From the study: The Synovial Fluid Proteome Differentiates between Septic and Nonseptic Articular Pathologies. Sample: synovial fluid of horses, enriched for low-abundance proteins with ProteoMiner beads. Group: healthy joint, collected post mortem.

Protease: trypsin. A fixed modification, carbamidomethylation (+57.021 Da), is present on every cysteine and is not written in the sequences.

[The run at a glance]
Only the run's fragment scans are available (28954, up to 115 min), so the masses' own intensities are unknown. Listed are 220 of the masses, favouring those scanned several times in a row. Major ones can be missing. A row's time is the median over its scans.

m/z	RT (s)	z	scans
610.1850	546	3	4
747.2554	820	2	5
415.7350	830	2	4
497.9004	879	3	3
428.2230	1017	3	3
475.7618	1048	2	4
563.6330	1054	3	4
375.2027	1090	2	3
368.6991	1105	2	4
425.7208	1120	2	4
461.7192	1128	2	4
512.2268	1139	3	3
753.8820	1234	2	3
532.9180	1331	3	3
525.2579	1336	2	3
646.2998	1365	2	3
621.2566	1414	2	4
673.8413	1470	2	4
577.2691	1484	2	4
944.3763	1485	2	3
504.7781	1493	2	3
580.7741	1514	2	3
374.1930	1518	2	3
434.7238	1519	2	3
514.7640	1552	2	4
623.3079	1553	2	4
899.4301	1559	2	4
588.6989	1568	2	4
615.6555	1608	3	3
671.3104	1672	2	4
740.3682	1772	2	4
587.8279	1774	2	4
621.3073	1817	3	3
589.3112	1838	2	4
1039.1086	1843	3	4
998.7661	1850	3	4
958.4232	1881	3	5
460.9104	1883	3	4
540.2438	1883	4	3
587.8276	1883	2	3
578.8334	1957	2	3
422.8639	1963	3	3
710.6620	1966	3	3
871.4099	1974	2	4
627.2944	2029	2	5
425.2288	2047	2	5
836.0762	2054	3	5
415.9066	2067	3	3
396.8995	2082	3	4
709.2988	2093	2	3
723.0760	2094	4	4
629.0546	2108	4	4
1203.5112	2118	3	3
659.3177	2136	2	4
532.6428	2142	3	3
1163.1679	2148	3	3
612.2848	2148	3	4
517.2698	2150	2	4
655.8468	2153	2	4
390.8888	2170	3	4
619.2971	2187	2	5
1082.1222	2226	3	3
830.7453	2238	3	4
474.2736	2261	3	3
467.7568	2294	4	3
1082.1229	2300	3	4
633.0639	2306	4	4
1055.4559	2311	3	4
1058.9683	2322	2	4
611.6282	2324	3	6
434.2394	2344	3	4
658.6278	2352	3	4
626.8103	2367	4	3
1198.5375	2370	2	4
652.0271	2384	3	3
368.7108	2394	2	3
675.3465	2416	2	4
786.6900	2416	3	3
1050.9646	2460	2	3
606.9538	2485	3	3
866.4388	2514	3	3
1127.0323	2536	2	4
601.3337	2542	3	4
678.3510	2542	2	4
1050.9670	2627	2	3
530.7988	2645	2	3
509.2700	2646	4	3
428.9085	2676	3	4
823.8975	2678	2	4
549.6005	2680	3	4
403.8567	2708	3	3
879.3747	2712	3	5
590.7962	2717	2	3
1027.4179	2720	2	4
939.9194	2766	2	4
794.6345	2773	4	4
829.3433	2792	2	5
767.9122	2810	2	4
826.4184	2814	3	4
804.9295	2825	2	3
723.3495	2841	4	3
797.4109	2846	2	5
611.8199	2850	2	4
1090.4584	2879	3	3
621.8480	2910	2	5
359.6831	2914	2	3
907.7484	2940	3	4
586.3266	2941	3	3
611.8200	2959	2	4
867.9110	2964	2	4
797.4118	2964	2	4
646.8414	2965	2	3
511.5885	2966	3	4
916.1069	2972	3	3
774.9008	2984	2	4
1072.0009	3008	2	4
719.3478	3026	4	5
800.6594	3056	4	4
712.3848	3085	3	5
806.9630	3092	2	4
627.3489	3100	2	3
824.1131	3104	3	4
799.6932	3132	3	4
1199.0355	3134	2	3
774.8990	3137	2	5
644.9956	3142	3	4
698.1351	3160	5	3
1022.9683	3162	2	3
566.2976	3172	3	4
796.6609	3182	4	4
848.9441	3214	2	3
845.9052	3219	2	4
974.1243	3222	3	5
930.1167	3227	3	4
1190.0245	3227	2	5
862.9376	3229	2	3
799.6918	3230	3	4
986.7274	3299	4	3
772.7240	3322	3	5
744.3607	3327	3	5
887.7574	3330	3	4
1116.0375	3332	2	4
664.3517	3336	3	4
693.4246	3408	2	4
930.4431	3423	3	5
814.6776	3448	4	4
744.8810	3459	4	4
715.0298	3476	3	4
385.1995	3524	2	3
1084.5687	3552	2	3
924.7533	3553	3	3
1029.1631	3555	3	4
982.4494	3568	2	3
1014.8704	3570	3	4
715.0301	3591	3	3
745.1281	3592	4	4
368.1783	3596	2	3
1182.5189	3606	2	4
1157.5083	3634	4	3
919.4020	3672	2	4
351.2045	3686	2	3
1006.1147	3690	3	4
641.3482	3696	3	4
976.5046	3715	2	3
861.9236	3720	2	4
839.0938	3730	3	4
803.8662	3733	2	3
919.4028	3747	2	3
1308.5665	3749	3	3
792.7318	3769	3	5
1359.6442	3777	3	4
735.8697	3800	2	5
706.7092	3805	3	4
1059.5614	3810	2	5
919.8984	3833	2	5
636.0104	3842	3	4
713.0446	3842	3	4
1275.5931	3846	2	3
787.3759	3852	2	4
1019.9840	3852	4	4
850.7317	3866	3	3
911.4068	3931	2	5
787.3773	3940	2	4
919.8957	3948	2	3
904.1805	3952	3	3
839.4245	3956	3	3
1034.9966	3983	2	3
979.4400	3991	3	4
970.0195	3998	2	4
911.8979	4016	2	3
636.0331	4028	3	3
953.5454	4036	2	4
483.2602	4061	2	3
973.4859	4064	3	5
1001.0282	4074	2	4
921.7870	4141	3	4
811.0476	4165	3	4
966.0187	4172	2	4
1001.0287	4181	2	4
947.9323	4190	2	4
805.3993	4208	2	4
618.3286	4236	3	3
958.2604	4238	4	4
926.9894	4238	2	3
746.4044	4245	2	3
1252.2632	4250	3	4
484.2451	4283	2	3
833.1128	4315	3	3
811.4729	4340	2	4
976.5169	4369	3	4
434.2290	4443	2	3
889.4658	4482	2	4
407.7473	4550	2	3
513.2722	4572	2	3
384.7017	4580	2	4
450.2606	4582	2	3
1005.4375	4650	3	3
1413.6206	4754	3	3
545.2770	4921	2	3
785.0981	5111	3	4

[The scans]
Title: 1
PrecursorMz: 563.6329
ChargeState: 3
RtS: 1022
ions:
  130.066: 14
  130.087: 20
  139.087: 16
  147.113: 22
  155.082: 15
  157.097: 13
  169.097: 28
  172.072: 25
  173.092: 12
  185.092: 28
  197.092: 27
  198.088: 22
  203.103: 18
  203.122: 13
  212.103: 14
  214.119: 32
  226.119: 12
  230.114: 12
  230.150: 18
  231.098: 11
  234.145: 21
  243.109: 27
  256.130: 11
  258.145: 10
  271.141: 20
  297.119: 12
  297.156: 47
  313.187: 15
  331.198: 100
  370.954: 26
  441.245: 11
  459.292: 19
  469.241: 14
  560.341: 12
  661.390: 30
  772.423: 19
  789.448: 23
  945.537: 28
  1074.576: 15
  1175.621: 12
Best candidate: VNGAATTQ(deam)GVQTTKPSK
Assignment confidence: 0.98
Explained peaks:
y3+: 331.198
b2+: 214.119
y6+: 661.390
PS internal: 185.092
y9+: 945.537
b2-NH3+: 197.092
NGA internal: 243.109
NG internal: 172.072
y7+: 789.448
y1+: 147.113
y2+: 234.145
y1-NH3+: 130.087
b3+: 271.141
y7-NH3+: 772.423
y4+: 459.292
TT internal: 203.103
y4++: 230.150
AT-H2O internal: 155.082
y3-H2O+: 313.187
y10+: 1074.576
QT-H2O internal: 212.103
y3-H2O++: 157.097
y11+: 1175.621
AT internal: 173.092
y5+: 560.341
QT internal: 230.114
TQ(deam) internal: 231.098

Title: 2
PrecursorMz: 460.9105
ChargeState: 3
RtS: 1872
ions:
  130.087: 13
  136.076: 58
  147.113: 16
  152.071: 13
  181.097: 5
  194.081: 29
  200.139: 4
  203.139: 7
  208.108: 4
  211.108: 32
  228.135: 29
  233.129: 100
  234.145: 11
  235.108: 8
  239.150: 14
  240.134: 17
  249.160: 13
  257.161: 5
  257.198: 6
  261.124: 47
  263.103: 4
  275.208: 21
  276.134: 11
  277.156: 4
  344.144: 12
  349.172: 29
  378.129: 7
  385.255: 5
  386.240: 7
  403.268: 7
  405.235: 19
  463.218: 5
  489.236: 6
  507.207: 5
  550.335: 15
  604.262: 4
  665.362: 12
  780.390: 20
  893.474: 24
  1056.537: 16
Best candidate: VQPYLDDFQKK
Assignment confidence: 0.99
Explained peaks:
PY-CO internal: 233.129
immonium Y: 136.076
PY internal: 261.124
b2-NH3+: 211.108
b2+: 228.135
y7+: 893.474
y2+: 275.208
y6+: 780.390
y1+: 147.113
y8+: 1056.537
y4+: 550.335
y1-NH3+: 130.087
YL-CO internal: 249.160
LDD internal: 344.144
y5+: 665.362
FQ internal: 276.134
DF-CO internal: 235.108
DDF internal: 378.129
y3+: 403.268
y3-NH3+: 386.240
PYLD internal: 489.236
y2-H2O+: 257.198
QK internal: 257.161
y3-H2O+: 385.255
YLDD internal: 507.207
YL internal: 277.156
PYLDD internal: 604.262
a2+: 200.139
DF internal: 263.103

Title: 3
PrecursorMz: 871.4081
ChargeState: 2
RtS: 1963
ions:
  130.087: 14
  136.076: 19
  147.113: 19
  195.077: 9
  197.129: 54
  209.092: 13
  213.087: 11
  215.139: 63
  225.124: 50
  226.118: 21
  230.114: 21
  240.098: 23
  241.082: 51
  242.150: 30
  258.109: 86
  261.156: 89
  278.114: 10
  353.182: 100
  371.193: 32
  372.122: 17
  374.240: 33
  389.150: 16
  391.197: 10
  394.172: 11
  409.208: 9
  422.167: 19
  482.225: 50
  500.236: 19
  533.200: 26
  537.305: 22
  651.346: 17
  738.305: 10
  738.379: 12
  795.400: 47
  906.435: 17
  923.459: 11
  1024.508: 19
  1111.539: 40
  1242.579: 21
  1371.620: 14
Best candidate: ELQEMSTQGSNYINK
Assignment confidence: 0.90
Also possible: EQLEMSTQGSNYINK [0.05]
Explained peaks under the best match:
b3-H2O+: 353.182
y2+: 261.156
QE internal: 258.109
a2+: 215.139
b2-H2O+: 225.124
b4-H2O+: 482.225
y7+: 795.400
y10+: 1111.539
y3+: 374.240
b3+: 371.193
LQ internal: 242.150
QE-H2O internal: 240.098
y4+: 537.305
TQ internal: 230.114
y11+: 1242.579
y9+: 1024.508
immonium Y: 136.076
b4+: 500.236
y1+: 147.113
GSNY internal: 422.167
y5+: 651.346
y8-NH3+: 906.435
QEM internal: 389.150
y1-NH3+: 130.087
y12+: 1371.620
y6+: 738.379
y8+: 923.459
NYI internal: 391.197
NY internal: 278.114

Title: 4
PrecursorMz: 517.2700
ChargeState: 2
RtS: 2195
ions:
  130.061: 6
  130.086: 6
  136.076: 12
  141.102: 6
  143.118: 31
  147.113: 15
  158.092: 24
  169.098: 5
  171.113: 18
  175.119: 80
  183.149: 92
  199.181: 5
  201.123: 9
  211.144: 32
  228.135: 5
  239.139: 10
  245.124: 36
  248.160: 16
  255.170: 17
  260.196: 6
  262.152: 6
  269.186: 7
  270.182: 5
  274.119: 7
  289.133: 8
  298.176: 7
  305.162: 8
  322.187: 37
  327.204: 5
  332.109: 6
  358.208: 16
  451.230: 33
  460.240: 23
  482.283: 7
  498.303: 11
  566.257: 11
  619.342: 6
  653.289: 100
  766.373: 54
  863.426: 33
Best candidate: VAPLSDEFR
Assignment confidence: 0.99
Explained peaks:
y5+: 653.289
PL-CO internal: 183.149
y1+: 175.119
y6+: 766.373
y2+: 322.187
y7+: 863.426
y3+: 451.230
PL internal: 211.144
a2+: 143.118
y1-NH3+: 158.092
b2+: 171.113
y4+: 566.257
LS internal: 201.123
y2-NH3+: 305.162
PLS internal: 298.176
SDE internal: 332.109
AP-CO internal: 141.102
AP internal: 169.098

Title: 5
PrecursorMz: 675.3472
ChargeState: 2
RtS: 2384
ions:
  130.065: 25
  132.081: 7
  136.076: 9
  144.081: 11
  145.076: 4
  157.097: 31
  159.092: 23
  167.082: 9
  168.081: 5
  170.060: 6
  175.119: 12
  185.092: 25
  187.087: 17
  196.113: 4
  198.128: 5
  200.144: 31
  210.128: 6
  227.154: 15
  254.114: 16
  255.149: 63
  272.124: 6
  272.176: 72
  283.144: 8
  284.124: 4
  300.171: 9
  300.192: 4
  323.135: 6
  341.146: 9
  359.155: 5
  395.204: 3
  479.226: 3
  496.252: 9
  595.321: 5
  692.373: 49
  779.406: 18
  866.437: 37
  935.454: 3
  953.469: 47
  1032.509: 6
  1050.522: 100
Best candidate: WLPSSSPVTGYR
Assignment confidence: 0.99
Explained peaks:
y10+: 1050.522
a2+: 272.176
y6+: 692.373
y9+: 953.469
y8+: 866.437
PS-CO internal: 157.097
PS internal: 185.092
immonium W: 159.092
y7+: 779.406
PSS-H2O internal: 254.114
y1+: 175.119
PS-H2O internal: 167.082
immonium Y: 136.076
b2+: 300.171
y4+: 496.252
PSS internal: 272.124
y10-H2O+: 1032.509
PSSS internal: 359.155
y5+: 595.321
y3+: 395.204
y4-NH3+: 479.226
y9-H2O+: 935.454

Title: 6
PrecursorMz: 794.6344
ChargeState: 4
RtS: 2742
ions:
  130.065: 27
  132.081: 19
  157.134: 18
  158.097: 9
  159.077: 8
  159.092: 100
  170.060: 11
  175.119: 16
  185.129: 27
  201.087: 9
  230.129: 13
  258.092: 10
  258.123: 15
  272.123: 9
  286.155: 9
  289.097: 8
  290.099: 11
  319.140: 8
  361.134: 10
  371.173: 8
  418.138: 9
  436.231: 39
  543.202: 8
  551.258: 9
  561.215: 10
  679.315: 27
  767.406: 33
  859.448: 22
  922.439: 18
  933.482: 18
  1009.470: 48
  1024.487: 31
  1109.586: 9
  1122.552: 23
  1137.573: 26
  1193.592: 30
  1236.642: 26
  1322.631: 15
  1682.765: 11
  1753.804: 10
Best candidate: LAVTTHGSPCLVWASSDAEALSKDQDFNR
Assignment confidence: 0.99
Explained peaks:
immonium W: 159.092
y8+: 1009.470
y3+: 436.231
b8+: 767.406
b10+: 1024.487
y10+: 1193.592
b2+: 185.129
y5+: 679.315
b12+: 1236.642
b11+: 1137.573
y9+: 1122.552
a2+: 157.134
y7+: 922.439
y1+: 175.119
y11+: 1322.631
WA internal: 258.123
WA-CO internal: 230.129
SSD internal: 290.099
y15+: 1682.765
y16+: 1753.804
ASSD internal: 361.134
PC internal: 258.092
a11+: 1109.586
AEA internal: 272.123
AE internal: 201.087
y4+: 551.258
VW internal: 286.155
AS internal: 159.077
PCL internal: 371.173

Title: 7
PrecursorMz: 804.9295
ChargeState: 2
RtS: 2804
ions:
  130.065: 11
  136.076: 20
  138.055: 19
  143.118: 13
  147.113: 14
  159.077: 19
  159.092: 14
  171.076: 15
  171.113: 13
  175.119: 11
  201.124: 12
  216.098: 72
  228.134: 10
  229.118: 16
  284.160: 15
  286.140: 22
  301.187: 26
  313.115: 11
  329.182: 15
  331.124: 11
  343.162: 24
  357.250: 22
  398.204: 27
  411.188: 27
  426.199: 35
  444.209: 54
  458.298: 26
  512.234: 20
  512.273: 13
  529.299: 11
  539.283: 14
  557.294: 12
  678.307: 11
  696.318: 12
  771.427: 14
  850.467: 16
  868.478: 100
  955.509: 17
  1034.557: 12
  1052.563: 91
Best candidate: TGGLDLPSPPTDTPLK
Assignment confidence: 0.99
Explained peaks:
y8+: 868.478
y10+: 1052.563
b3+: 216.098
b5+: 444.209
b5-H2O+: 426.199
PPTD internal: 411.188
y4+: 458.298
a4+: 301.187
GGLD internal: 343.162
GLD internal: 286.140
y3+: 357.250
PPTDT internal: 512.234
b2+: 159.077
y9+: 955.509
y8-H2O+: 850.467
LD internal: 229.118
b4+: 329.182
y7+: 771.427
y1+: 147.113
b6-H2O+: 539.283
GL internal: 171.113
GL-CO internal: 143.118
LD-CO internal: 201.124
b6+: 557.294
y10-H2O+: 1034.557
a6+: 529.299
GGL internal: 228.134

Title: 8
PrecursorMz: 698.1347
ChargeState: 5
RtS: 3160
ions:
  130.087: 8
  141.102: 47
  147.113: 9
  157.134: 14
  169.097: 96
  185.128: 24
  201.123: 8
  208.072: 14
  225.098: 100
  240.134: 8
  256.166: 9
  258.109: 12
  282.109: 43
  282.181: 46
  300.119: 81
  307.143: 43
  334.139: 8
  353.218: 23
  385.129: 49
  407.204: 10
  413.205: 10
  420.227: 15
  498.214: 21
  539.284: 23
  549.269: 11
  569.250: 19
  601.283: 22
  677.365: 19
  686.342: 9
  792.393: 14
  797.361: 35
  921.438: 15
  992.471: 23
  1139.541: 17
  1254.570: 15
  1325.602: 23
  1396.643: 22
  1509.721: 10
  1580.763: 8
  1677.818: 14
Best candidate: SHCIAEVKEDDLPSDLPALAADFAEDKEICK
Assignment confidence: 0.99
Explained peaks:
b2+: 225.098
PA internal: 169.097
PSD internal: 300.119
b3+: 385.129
PA-CO internal: 141.102
LPA internal: 282.181
PSD-H2O internal: 282.109
y2+: 307.143
b7+: 797.361
IA internal: 185.128
y8+: 992.471
y11+: 1325.602
PALA internal: 353.218
PALAAD internal: 539.284
y12+: 1396.643
b4+: 498.214
b5+: 569.250
y5+: 677.365
y9+: 1139.541
y10+: 1254.570
y7+: 921.438
y3+: 420.227
IA-CO internal: 157.134
y6+: 792.393
y15+: 1677.818
AAD internal: 258.109
y4+: 549.269
DLPS internal: 413.205
y13+: 1509.721
y1+: 147.113
ALA internal: 256.166
y14+: 1580.763
y1-NH3+: 130.087
ADF internal: 334.139

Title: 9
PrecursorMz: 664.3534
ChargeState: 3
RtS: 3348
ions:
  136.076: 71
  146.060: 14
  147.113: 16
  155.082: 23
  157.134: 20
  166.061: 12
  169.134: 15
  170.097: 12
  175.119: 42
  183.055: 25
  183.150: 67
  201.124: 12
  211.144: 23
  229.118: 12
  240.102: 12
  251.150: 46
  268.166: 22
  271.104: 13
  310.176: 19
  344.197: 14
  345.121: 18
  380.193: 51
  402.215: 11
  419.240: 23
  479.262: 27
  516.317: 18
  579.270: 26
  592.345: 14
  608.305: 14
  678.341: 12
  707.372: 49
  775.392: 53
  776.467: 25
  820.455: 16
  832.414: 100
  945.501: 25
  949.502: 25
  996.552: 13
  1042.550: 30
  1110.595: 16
Best candidate: IHEVLDLEPLGPVCPFR
Assignment confidence: 0.99
Explained peaks:
y7+: 832.414
PL-CO internal: 183.150
y6+: 775.392
b3+: 380.193
b6+: 707.372
b2+: 251.150
y1+: 175.119
y9+: 1042.550
b4+: 479.262
y4+: 579.270
b8+: 949.502
y8+: 945.501
GP internal: 155.082
PL internal: 211.144
y3+: 419.240
PLG internal: 268.166
b7+: 820.455
b5+: 592.345
y5+: 678.341
EV-CO internal: 201.124
EV internal: 229.118
y3-NH3+: 402.215

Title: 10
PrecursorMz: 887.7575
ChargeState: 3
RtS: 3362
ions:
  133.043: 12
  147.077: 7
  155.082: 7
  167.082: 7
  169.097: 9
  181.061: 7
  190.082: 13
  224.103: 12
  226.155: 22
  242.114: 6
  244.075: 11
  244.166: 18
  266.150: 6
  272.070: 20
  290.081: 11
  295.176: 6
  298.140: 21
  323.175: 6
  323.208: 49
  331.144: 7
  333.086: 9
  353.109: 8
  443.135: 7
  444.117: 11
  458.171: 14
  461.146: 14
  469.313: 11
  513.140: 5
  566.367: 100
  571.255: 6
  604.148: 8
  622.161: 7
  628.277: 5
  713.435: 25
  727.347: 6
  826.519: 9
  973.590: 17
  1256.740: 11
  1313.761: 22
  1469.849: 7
Best candidate: ECN(deam)GCPAECLGVGPSVFIFPPKPK
Assignment confidence: 0.80
Explained peaks:
y5+: 566.367
PPK internal: 323.208
y6+: 713.435
y12+: 1313.761
y2-H2O+: 226.155
PAE internal: 298.140
b2-H2O+: 272.070
y2+: 244.166
y8+: 973.590
CPAE internal: 458.171
GPS-H2O internal: 224.103
immonium C(cam): 133.043
y11+: 1256.740
b2+: 290.081
b4-H2O+: 444.117
y4+: 469.313
CN(deam)G internal: 333.086
PA internal: 169.097
y7+: 826.519
b5-H2O+: 604.148
y14+: 1469.849
CLG internal: 331.144
b5+: 622.161
GP internal: 155.082
GPS internal: 242.114
PAECL internal: 571.255
PAECLG internal: 628.277

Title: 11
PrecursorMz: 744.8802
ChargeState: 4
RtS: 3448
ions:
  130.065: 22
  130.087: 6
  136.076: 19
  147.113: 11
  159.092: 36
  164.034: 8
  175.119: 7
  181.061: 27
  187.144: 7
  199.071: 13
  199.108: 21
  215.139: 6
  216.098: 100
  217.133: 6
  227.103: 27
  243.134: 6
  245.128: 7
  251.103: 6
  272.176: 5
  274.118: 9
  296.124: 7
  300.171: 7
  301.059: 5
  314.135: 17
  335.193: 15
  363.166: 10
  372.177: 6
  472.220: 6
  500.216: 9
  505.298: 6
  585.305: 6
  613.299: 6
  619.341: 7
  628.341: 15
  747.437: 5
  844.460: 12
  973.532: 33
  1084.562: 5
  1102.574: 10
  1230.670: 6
Best candidate: SQFPESWLWTIEELKEPEKNGISTK
Assignment confidence: 0.90
Explained peaks:
b2+: 216.098
y9+: 973.532
PE internal: 227.103
PE-CO internal: 199.108
PES internal: 314.135
y3+: 335.193
b2-NH3+: 199.071
y1+: 147.113
y10+: 1102.574
b3+: 363.166
PESW internal: 500.216
SW internal: 274.118
TI-CO internal: 187.144
FP internal: 245.128
PES-H2O internal: 296.124
y6+: 619.341
WL internal: 300.171
TI internal: 215.139
y11+: 1230.670
y1-NH3+: 130.087
FP-CO internal: 217.133
IEE internal: 372.177
PESWL internal: 613.299
y5+: 505.298
IE internal: 243.134
WL-CO internal: 272.176
y7+: 747.437
y10-H2O+: 1084.562

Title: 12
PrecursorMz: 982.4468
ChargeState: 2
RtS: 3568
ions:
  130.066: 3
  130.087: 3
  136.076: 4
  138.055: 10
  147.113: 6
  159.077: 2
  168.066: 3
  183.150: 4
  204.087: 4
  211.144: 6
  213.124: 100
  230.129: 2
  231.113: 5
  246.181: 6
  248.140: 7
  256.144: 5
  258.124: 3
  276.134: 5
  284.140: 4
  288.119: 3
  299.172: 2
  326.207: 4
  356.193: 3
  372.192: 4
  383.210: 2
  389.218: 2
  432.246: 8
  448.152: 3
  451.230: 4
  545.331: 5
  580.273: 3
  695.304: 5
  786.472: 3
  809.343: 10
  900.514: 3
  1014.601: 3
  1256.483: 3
Best candidate: SAECPGPAQEDNPWVLPP
Assignment confidence: 0.90
Explained peaks:
y2+: 213.124
LP internal: 211.144
PW-CO internal: 256.144
y3+: 326.207
PGPAQ internal: 451.230
PW internal: 284.140
LP-CO internal: 183.150
b4+: 448.152
b3+: 288.119
b12+: 1256.483
PGPAQE internal: 580.273
PWV internal: 383.210
b2+: 159.077

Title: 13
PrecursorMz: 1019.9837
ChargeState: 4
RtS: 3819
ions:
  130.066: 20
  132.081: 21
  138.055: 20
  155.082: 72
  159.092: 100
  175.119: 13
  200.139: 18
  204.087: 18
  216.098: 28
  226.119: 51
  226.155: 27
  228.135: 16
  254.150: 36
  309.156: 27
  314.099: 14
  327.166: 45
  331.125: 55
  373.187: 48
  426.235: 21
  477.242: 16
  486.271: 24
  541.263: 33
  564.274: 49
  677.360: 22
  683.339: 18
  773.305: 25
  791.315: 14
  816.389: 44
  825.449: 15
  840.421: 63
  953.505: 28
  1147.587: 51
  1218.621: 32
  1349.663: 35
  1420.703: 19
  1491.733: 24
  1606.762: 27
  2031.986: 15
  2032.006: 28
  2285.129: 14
Best candidate: DTSSGGTGQPQFISQDWPGVPTQVDAAMAGHIYISGSASR
Assignment confidence: 0.90
Explained peaks:
immonium W: 159.092
PG internal: 155.082
y8+: 840.421
SQD internal: 331.125
y11+: 1147.587
QP internal: 226.119
y6+: 564.274
PQF internal: 373.187
PTQ internal: 327.166
PGV internal: 254.150
y13+: 1349.663
PTQVD internal: 541.263
y12+: 1218.621
y9+: 953.505
SQ internal: 216.098
PTQ-H2O internal: 309.156
y16+: 1606.762
b9-H2O+: 773.305
PQFI internal: 486.271
y15+: 1491.733
y7+: 677.360
VPTQ internal: 426.235
y14+: 1420.703
QV-CO internal: 200.139
QV internal: 228.135
y5+: 477.242
y20+: 2031.986
y23+: 2285.129
b9+: 791.315
y1+: 175.119

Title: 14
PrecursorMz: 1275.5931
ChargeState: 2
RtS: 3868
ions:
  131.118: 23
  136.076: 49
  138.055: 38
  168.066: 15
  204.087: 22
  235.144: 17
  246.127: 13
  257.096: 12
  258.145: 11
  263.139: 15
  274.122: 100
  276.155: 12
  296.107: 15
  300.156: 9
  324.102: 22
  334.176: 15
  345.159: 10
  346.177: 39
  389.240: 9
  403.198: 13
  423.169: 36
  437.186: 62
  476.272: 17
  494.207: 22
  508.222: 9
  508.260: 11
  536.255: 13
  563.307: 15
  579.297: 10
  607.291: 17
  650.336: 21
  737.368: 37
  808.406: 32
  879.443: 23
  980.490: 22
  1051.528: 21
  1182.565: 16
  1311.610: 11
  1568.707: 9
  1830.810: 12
Best candidate: LCYVALDFEQEMATAASSSSLEK
Assignment confidence: 0.99
Explained peaks:
b2+: 274.122
b3+: 437.186
immonium Y: 136.076
y7+: 737.368
CYV internal: 423.169
y8+: 808.406
y9+: 879.443
CY internal: 324.102
y10+: 980.490
CYVA internal: 494.207
y11+: 1051.528
y6+: 650.336
b5+: 607.291
y4+: 476.272
YV-CO internal: 235.144
y12+: 1182.565
YVA internal: 334.176
YV internal: 263.139
y5+: 563.307
CY-CO internal: 296.107
b4+: 536.255
a2+: 246.127
y17+: 1830.810
y2+: 276.155
y13+: 1311.610
y2-H2O+: 258.145
a4+: 508.260
a5+: 579.297
ALD internal: 300.156
y15+: 1568.707
y3+: 389.240

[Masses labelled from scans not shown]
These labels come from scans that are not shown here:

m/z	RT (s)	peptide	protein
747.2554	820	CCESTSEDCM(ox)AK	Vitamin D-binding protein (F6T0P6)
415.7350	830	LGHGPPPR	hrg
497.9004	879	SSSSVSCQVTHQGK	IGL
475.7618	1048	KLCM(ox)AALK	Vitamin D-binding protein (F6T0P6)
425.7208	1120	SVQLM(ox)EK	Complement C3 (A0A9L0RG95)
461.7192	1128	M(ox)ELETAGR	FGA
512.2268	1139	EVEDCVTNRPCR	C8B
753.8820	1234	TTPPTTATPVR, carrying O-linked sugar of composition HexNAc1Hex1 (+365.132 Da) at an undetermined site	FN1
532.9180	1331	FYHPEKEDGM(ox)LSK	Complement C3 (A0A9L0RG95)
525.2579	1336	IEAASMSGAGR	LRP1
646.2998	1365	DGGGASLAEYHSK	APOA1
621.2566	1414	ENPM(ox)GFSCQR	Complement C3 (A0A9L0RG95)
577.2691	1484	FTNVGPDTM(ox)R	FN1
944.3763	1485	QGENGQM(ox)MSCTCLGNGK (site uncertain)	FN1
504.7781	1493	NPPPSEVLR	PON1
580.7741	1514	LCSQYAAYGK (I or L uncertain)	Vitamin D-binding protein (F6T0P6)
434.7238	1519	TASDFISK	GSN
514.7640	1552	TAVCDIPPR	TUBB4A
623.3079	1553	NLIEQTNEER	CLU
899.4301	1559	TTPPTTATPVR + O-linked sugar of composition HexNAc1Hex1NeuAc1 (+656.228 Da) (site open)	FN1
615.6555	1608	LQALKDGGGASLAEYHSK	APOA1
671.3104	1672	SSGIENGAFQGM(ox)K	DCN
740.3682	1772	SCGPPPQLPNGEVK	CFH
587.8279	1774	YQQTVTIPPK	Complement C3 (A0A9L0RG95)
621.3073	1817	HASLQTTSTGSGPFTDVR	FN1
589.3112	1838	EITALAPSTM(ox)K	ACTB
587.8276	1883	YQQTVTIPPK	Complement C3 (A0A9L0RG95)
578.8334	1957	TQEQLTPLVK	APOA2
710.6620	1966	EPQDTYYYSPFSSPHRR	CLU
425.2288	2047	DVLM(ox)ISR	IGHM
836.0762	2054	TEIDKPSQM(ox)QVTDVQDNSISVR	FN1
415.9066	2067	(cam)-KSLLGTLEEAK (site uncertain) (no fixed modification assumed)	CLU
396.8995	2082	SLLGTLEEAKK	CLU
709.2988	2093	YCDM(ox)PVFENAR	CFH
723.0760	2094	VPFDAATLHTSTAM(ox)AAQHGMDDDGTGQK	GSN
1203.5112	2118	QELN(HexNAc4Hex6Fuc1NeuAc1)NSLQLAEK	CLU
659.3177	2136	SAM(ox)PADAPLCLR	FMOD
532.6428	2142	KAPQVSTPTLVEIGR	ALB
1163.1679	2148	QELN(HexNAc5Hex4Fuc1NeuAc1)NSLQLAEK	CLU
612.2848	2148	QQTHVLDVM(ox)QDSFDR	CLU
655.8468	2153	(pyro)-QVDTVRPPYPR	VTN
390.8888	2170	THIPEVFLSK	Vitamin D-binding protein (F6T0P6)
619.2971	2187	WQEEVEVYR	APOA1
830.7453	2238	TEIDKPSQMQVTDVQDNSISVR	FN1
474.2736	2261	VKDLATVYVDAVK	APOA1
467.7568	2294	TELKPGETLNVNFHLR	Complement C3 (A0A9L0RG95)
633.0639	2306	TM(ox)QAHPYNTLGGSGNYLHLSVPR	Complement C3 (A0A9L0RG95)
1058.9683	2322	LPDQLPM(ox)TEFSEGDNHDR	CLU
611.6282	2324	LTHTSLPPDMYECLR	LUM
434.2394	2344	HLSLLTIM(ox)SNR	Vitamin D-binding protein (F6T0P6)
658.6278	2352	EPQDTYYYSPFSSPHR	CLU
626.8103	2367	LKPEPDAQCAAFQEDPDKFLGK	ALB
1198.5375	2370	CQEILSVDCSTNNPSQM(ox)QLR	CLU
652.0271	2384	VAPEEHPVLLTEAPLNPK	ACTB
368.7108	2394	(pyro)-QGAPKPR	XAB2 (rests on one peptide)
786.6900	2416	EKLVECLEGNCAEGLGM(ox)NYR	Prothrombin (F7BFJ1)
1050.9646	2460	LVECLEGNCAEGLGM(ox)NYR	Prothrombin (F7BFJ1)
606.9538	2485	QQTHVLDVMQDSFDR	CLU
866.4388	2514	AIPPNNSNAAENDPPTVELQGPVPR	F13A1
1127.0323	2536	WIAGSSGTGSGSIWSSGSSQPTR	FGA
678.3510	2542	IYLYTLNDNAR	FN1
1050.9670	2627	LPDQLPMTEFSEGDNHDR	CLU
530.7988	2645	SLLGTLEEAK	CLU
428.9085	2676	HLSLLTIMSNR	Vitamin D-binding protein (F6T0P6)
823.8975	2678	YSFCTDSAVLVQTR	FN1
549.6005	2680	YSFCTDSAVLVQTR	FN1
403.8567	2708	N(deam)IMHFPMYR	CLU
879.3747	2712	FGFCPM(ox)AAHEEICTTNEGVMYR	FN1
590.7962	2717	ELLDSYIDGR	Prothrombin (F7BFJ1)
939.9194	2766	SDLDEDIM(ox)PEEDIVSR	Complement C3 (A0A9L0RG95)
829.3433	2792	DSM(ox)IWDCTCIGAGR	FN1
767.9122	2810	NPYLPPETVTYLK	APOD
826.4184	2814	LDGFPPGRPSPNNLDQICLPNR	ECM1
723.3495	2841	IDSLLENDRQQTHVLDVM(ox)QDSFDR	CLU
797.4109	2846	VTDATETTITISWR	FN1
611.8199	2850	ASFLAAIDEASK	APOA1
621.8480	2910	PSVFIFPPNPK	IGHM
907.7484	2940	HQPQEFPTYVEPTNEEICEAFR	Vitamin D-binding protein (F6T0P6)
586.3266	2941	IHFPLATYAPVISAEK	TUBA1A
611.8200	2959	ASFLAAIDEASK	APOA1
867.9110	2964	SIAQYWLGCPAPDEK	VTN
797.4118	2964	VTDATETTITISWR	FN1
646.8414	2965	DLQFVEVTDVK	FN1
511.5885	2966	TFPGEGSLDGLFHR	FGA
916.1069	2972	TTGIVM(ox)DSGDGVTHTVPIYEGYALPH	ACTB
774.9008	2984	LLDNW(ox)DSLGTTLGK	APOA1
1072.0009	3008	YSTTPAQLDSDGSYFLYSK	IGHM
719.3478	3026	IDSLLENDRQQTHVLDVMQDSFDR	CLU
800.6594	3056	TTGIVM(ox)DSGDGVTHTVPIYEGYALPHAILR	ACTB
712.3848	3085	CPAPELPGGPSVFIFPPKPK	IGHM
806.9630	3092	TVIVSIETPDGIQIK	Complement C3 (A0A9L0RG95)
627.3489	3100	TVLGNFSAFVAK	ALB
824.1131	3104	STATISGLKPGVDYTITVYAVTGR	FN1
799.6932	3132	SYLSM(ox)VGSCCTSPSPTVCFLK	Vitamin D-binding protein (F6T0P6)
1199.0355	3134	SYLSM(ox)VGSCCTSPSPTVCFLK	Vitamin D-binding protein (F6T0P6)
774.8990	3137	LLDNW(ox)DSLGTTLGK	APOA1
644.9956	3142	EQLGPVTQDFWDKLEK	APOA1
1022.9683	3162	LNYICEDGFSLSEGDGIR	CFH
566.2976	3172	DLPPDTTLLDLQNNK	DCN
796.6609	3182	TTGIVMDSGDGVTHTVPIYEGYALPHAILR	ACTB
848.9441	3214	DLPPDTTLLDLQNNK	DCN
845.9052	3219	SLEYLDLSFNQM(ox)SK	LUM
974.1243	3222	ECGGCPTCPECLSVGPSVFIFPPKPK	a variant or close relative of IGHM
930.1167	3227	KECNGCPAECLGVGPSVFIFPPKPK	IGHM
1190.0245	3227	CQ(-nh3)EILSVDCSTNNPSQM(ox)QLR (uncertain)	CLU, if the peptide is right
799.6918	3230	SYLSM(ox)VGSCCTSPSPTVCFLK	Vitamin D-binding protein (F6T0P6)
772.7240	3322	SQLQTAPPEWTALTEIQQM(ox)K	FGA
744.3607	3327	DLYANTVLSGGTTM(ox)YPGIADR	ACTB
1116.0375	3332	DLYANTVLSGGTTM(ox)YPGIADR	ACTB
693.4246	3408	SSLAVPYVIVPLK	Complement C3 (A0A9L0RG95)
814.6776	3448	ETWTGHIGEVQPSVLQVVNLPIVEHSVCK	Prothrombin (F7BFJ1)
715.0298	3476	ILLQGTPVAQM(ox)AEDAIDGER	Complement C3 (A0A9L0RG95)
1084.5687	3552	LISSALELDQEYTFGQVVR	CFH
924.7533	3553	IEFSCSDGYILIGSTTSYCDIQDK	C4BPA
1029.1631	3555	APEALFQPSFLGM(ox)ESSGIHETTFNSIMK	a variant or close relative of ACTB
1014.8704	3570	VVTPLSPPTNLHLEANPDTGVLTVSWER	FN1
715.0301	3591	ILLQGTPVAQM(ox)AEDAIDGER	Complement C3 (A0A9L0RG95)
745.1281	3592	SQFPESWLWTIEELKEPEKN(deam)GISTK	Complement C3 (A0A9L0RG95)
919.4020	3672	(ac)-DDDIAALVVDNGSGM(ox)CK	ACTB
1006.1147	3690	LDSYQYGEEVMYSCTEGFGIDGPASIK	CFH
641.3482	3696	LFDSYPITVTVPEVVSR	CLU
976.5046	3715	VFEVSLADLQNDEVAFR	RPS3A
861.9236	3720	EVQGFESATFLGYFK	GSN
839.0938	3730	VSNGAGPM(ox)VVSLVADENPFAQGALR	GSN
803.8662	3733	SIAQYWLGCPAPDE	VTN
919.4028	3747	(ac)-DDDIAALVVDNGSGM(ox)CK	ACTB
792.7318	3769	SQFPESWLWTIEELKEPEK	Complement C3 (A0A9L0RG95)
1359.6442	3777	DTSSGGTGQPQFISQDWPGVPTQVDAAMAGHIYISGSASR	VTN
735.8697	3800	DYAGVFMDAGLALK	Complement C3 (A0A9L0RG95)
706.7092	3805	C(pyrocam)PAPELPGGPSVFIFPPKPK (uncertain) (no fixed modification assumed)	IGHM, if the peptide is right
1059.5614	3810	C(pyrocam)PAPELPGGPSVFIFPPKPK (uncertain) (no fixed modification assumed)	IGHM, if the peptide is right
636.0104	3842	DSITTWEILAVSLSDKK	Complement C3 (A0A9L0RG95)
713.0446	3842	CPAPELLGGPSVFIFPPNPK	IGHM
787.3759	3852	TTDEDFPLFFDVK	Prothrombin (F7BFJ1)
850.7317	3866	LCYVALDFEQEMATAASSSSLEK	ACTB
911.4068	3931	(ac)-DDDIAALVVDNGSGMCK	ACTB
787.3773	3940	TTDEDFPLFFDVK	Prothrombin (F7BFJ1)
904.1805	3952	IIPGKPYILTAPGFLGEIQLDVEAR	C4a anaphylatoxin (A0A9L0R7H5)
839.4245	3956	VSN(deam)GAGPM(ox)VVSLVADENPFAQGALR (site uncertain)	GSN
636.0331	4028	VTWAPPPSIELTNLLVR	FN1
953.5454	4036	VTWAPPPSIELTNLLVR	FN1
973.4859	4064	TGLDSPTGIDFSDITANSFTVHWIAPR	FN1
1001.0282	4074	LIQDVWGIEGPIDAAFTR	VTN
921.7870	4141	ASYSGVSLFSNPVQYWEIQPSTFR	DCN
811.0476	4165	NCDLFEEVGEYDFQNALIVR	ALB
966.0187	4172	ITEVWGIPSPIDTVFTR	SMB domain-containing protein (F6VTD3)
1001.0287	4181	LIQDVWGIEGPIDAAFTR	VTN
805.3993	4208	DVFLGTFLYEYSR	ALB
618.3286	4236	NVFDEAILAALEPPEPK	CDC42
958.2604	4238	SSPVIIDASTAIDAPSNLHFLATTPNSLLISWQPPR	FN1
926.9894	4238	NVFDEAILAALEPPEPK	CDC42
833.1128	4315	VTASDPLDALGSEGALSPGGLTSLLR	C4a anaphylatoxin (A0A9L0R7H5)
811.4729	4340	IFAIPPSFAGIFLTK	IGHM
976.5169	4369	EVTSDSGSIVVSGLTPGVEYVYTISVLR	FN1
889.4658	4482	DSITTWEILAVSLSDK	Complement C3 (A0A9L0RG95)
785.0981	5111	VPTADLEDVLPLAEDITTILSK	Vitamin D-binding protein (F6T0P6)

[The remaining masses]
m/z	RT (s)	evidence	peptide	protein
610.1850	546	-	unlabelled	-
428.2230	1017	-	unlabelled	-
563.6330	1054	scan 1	VNGAATTQ(deam)GVQTTKPSK	IGL
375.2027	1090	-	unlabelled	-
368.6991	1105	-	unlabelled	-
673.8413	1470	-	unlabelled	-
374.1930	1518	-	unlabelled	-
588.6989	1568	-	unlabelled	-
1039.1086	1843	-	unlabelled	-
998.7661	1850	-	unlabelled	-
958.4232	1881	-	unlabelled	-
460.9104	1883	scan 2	VQPYLDDFQKK	APOA1
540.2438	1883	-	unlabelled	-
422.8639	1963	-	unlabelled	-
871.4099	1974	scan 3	ELQEMSTQGSNYINK	CLU
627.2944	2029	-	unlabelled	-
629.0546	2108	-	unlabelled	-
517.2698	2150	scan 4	VAPLSDEFR	APOA1
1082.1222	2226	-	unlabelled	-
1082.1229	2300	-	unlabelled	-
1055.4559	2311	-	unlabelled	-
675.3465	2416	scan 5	WLPSSSPVTGYR	FN1
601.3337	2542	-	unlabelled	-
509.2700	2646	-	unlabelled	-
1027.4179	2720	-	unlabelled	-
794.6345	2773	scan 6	LAVTTHGSPCLVWASSDAEALSKDQDFNR	Prothrombin (F7BFJ1)
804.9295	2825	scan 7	TGGLDLPSPPTDTPLK	PCOLCE
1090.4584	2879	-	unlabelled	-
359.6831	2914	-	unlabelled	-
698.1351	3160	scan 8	SHCIAEVKEDDLPSDLPALAADFAEDKEICK	ALB
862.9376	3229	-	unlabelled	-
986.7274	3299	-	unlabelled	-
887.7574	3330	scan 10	ECN(deam)GCPAECLGVGPSVFIFPPKPK (uncertain)	IGHM, if the peptide is right
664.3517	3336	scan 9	IHEVLDLEPLGPVCPFR	DCN
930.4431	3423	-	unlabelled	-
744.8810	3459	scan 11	SQFPESWLWTIEELKEPEKNGISTK	Complement C3 (A0A9L0RG95)
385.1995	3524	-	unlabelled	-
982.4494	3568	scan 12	SAECPGPAQEDNPWVLPP	FETUB
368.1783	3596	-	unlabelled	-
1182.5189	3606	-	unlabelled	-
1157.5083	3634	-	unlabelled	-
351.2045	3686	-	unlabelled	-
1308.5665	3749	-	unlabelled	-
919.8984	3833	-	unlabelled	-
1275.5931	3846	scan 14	LCYVALDFEQEMATAASSSSLEK	ACTB
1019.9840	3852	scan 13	DTSSGGTGQPQFISQDWPGVPTQVDAAMAGHIYISGSASR	VTN
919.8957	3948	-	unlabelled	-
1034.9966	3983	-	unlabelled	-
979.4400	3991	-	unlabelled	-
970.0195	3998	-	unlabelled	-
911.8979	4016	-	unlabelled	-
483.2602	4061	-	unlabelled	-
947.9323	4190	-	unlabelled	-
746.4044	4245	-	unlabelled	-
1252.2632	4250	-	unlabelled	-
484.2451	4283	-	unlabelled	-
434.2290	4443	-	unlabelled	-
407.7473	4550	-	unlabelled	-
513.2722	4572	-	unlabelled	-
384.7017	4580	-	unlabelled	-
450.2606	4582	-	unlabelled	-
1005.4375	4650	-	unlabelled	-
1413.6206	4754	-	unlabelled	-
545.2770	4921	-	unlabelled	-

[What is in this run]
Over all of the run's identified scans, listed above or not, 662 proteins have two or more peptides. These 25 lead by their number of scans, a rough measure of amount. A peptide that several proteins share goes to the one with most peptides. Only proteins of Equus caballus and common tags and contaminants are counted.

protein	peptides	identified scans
Fibronectin (FN1, Q28377)	163	576
Complement C3 (C3, A0A9L0RG95)	179	462
Clusterin (CLU, Q29482)	54	438
Apolipoprotein A-I (APOA1, A0A9L0RR06)	63	363
C4a anaphylatoxin (LOC100059239, A0A9L0R7H5)	105	221
Complement factor H (CFH, F7E3H8)	81	216
Actin, cytoplasmic 1 (ACTB, P60708)	37	211
Vitamin D-binding protein (GC, F6T0P6)	51	199
Albumin (ALB, P35747)	72	194
Prothrombin (F2, F7BFJ1)	51	176
Fibrinogen alpha chain (FGA, A0A3Q2HTG2)	53	145
Gelsolin (GSN, Q28372)	49	132
Talin 1 (TLN1, A0A9L0T6A2)	99	126
Thrombospondin-4 (THBS4, F7E0P3)	47	104
Vimentin (VIM, F7B5C4)	49	97
Complement C5 (C5, A0A9L0RMF3)	70	96
Vitronectin (VTN, F6V881)	21	94
Fibulin-1 (FBLN1, A0A3Q2GXX5)	38	86
Decorin (DCN, O46542)	23	86
Plasminogen (PLG, A0A9L0SQ87)	53	82
Fatty acid synthase (FASN, F7DDN1)	64	81
Cartilage oligomeric matrix protein (COMP, F6U3D3)	36	80
Complement component 4 binding protein alpha (C4BPA, A0A3Q2HVB6)	39	79
Apolipoprotein A-IV (APOA4, A0A5F5PEE6)	41	76
Tubulin beta chain (TUBB4A, A0A3Q2H3R5)	34	71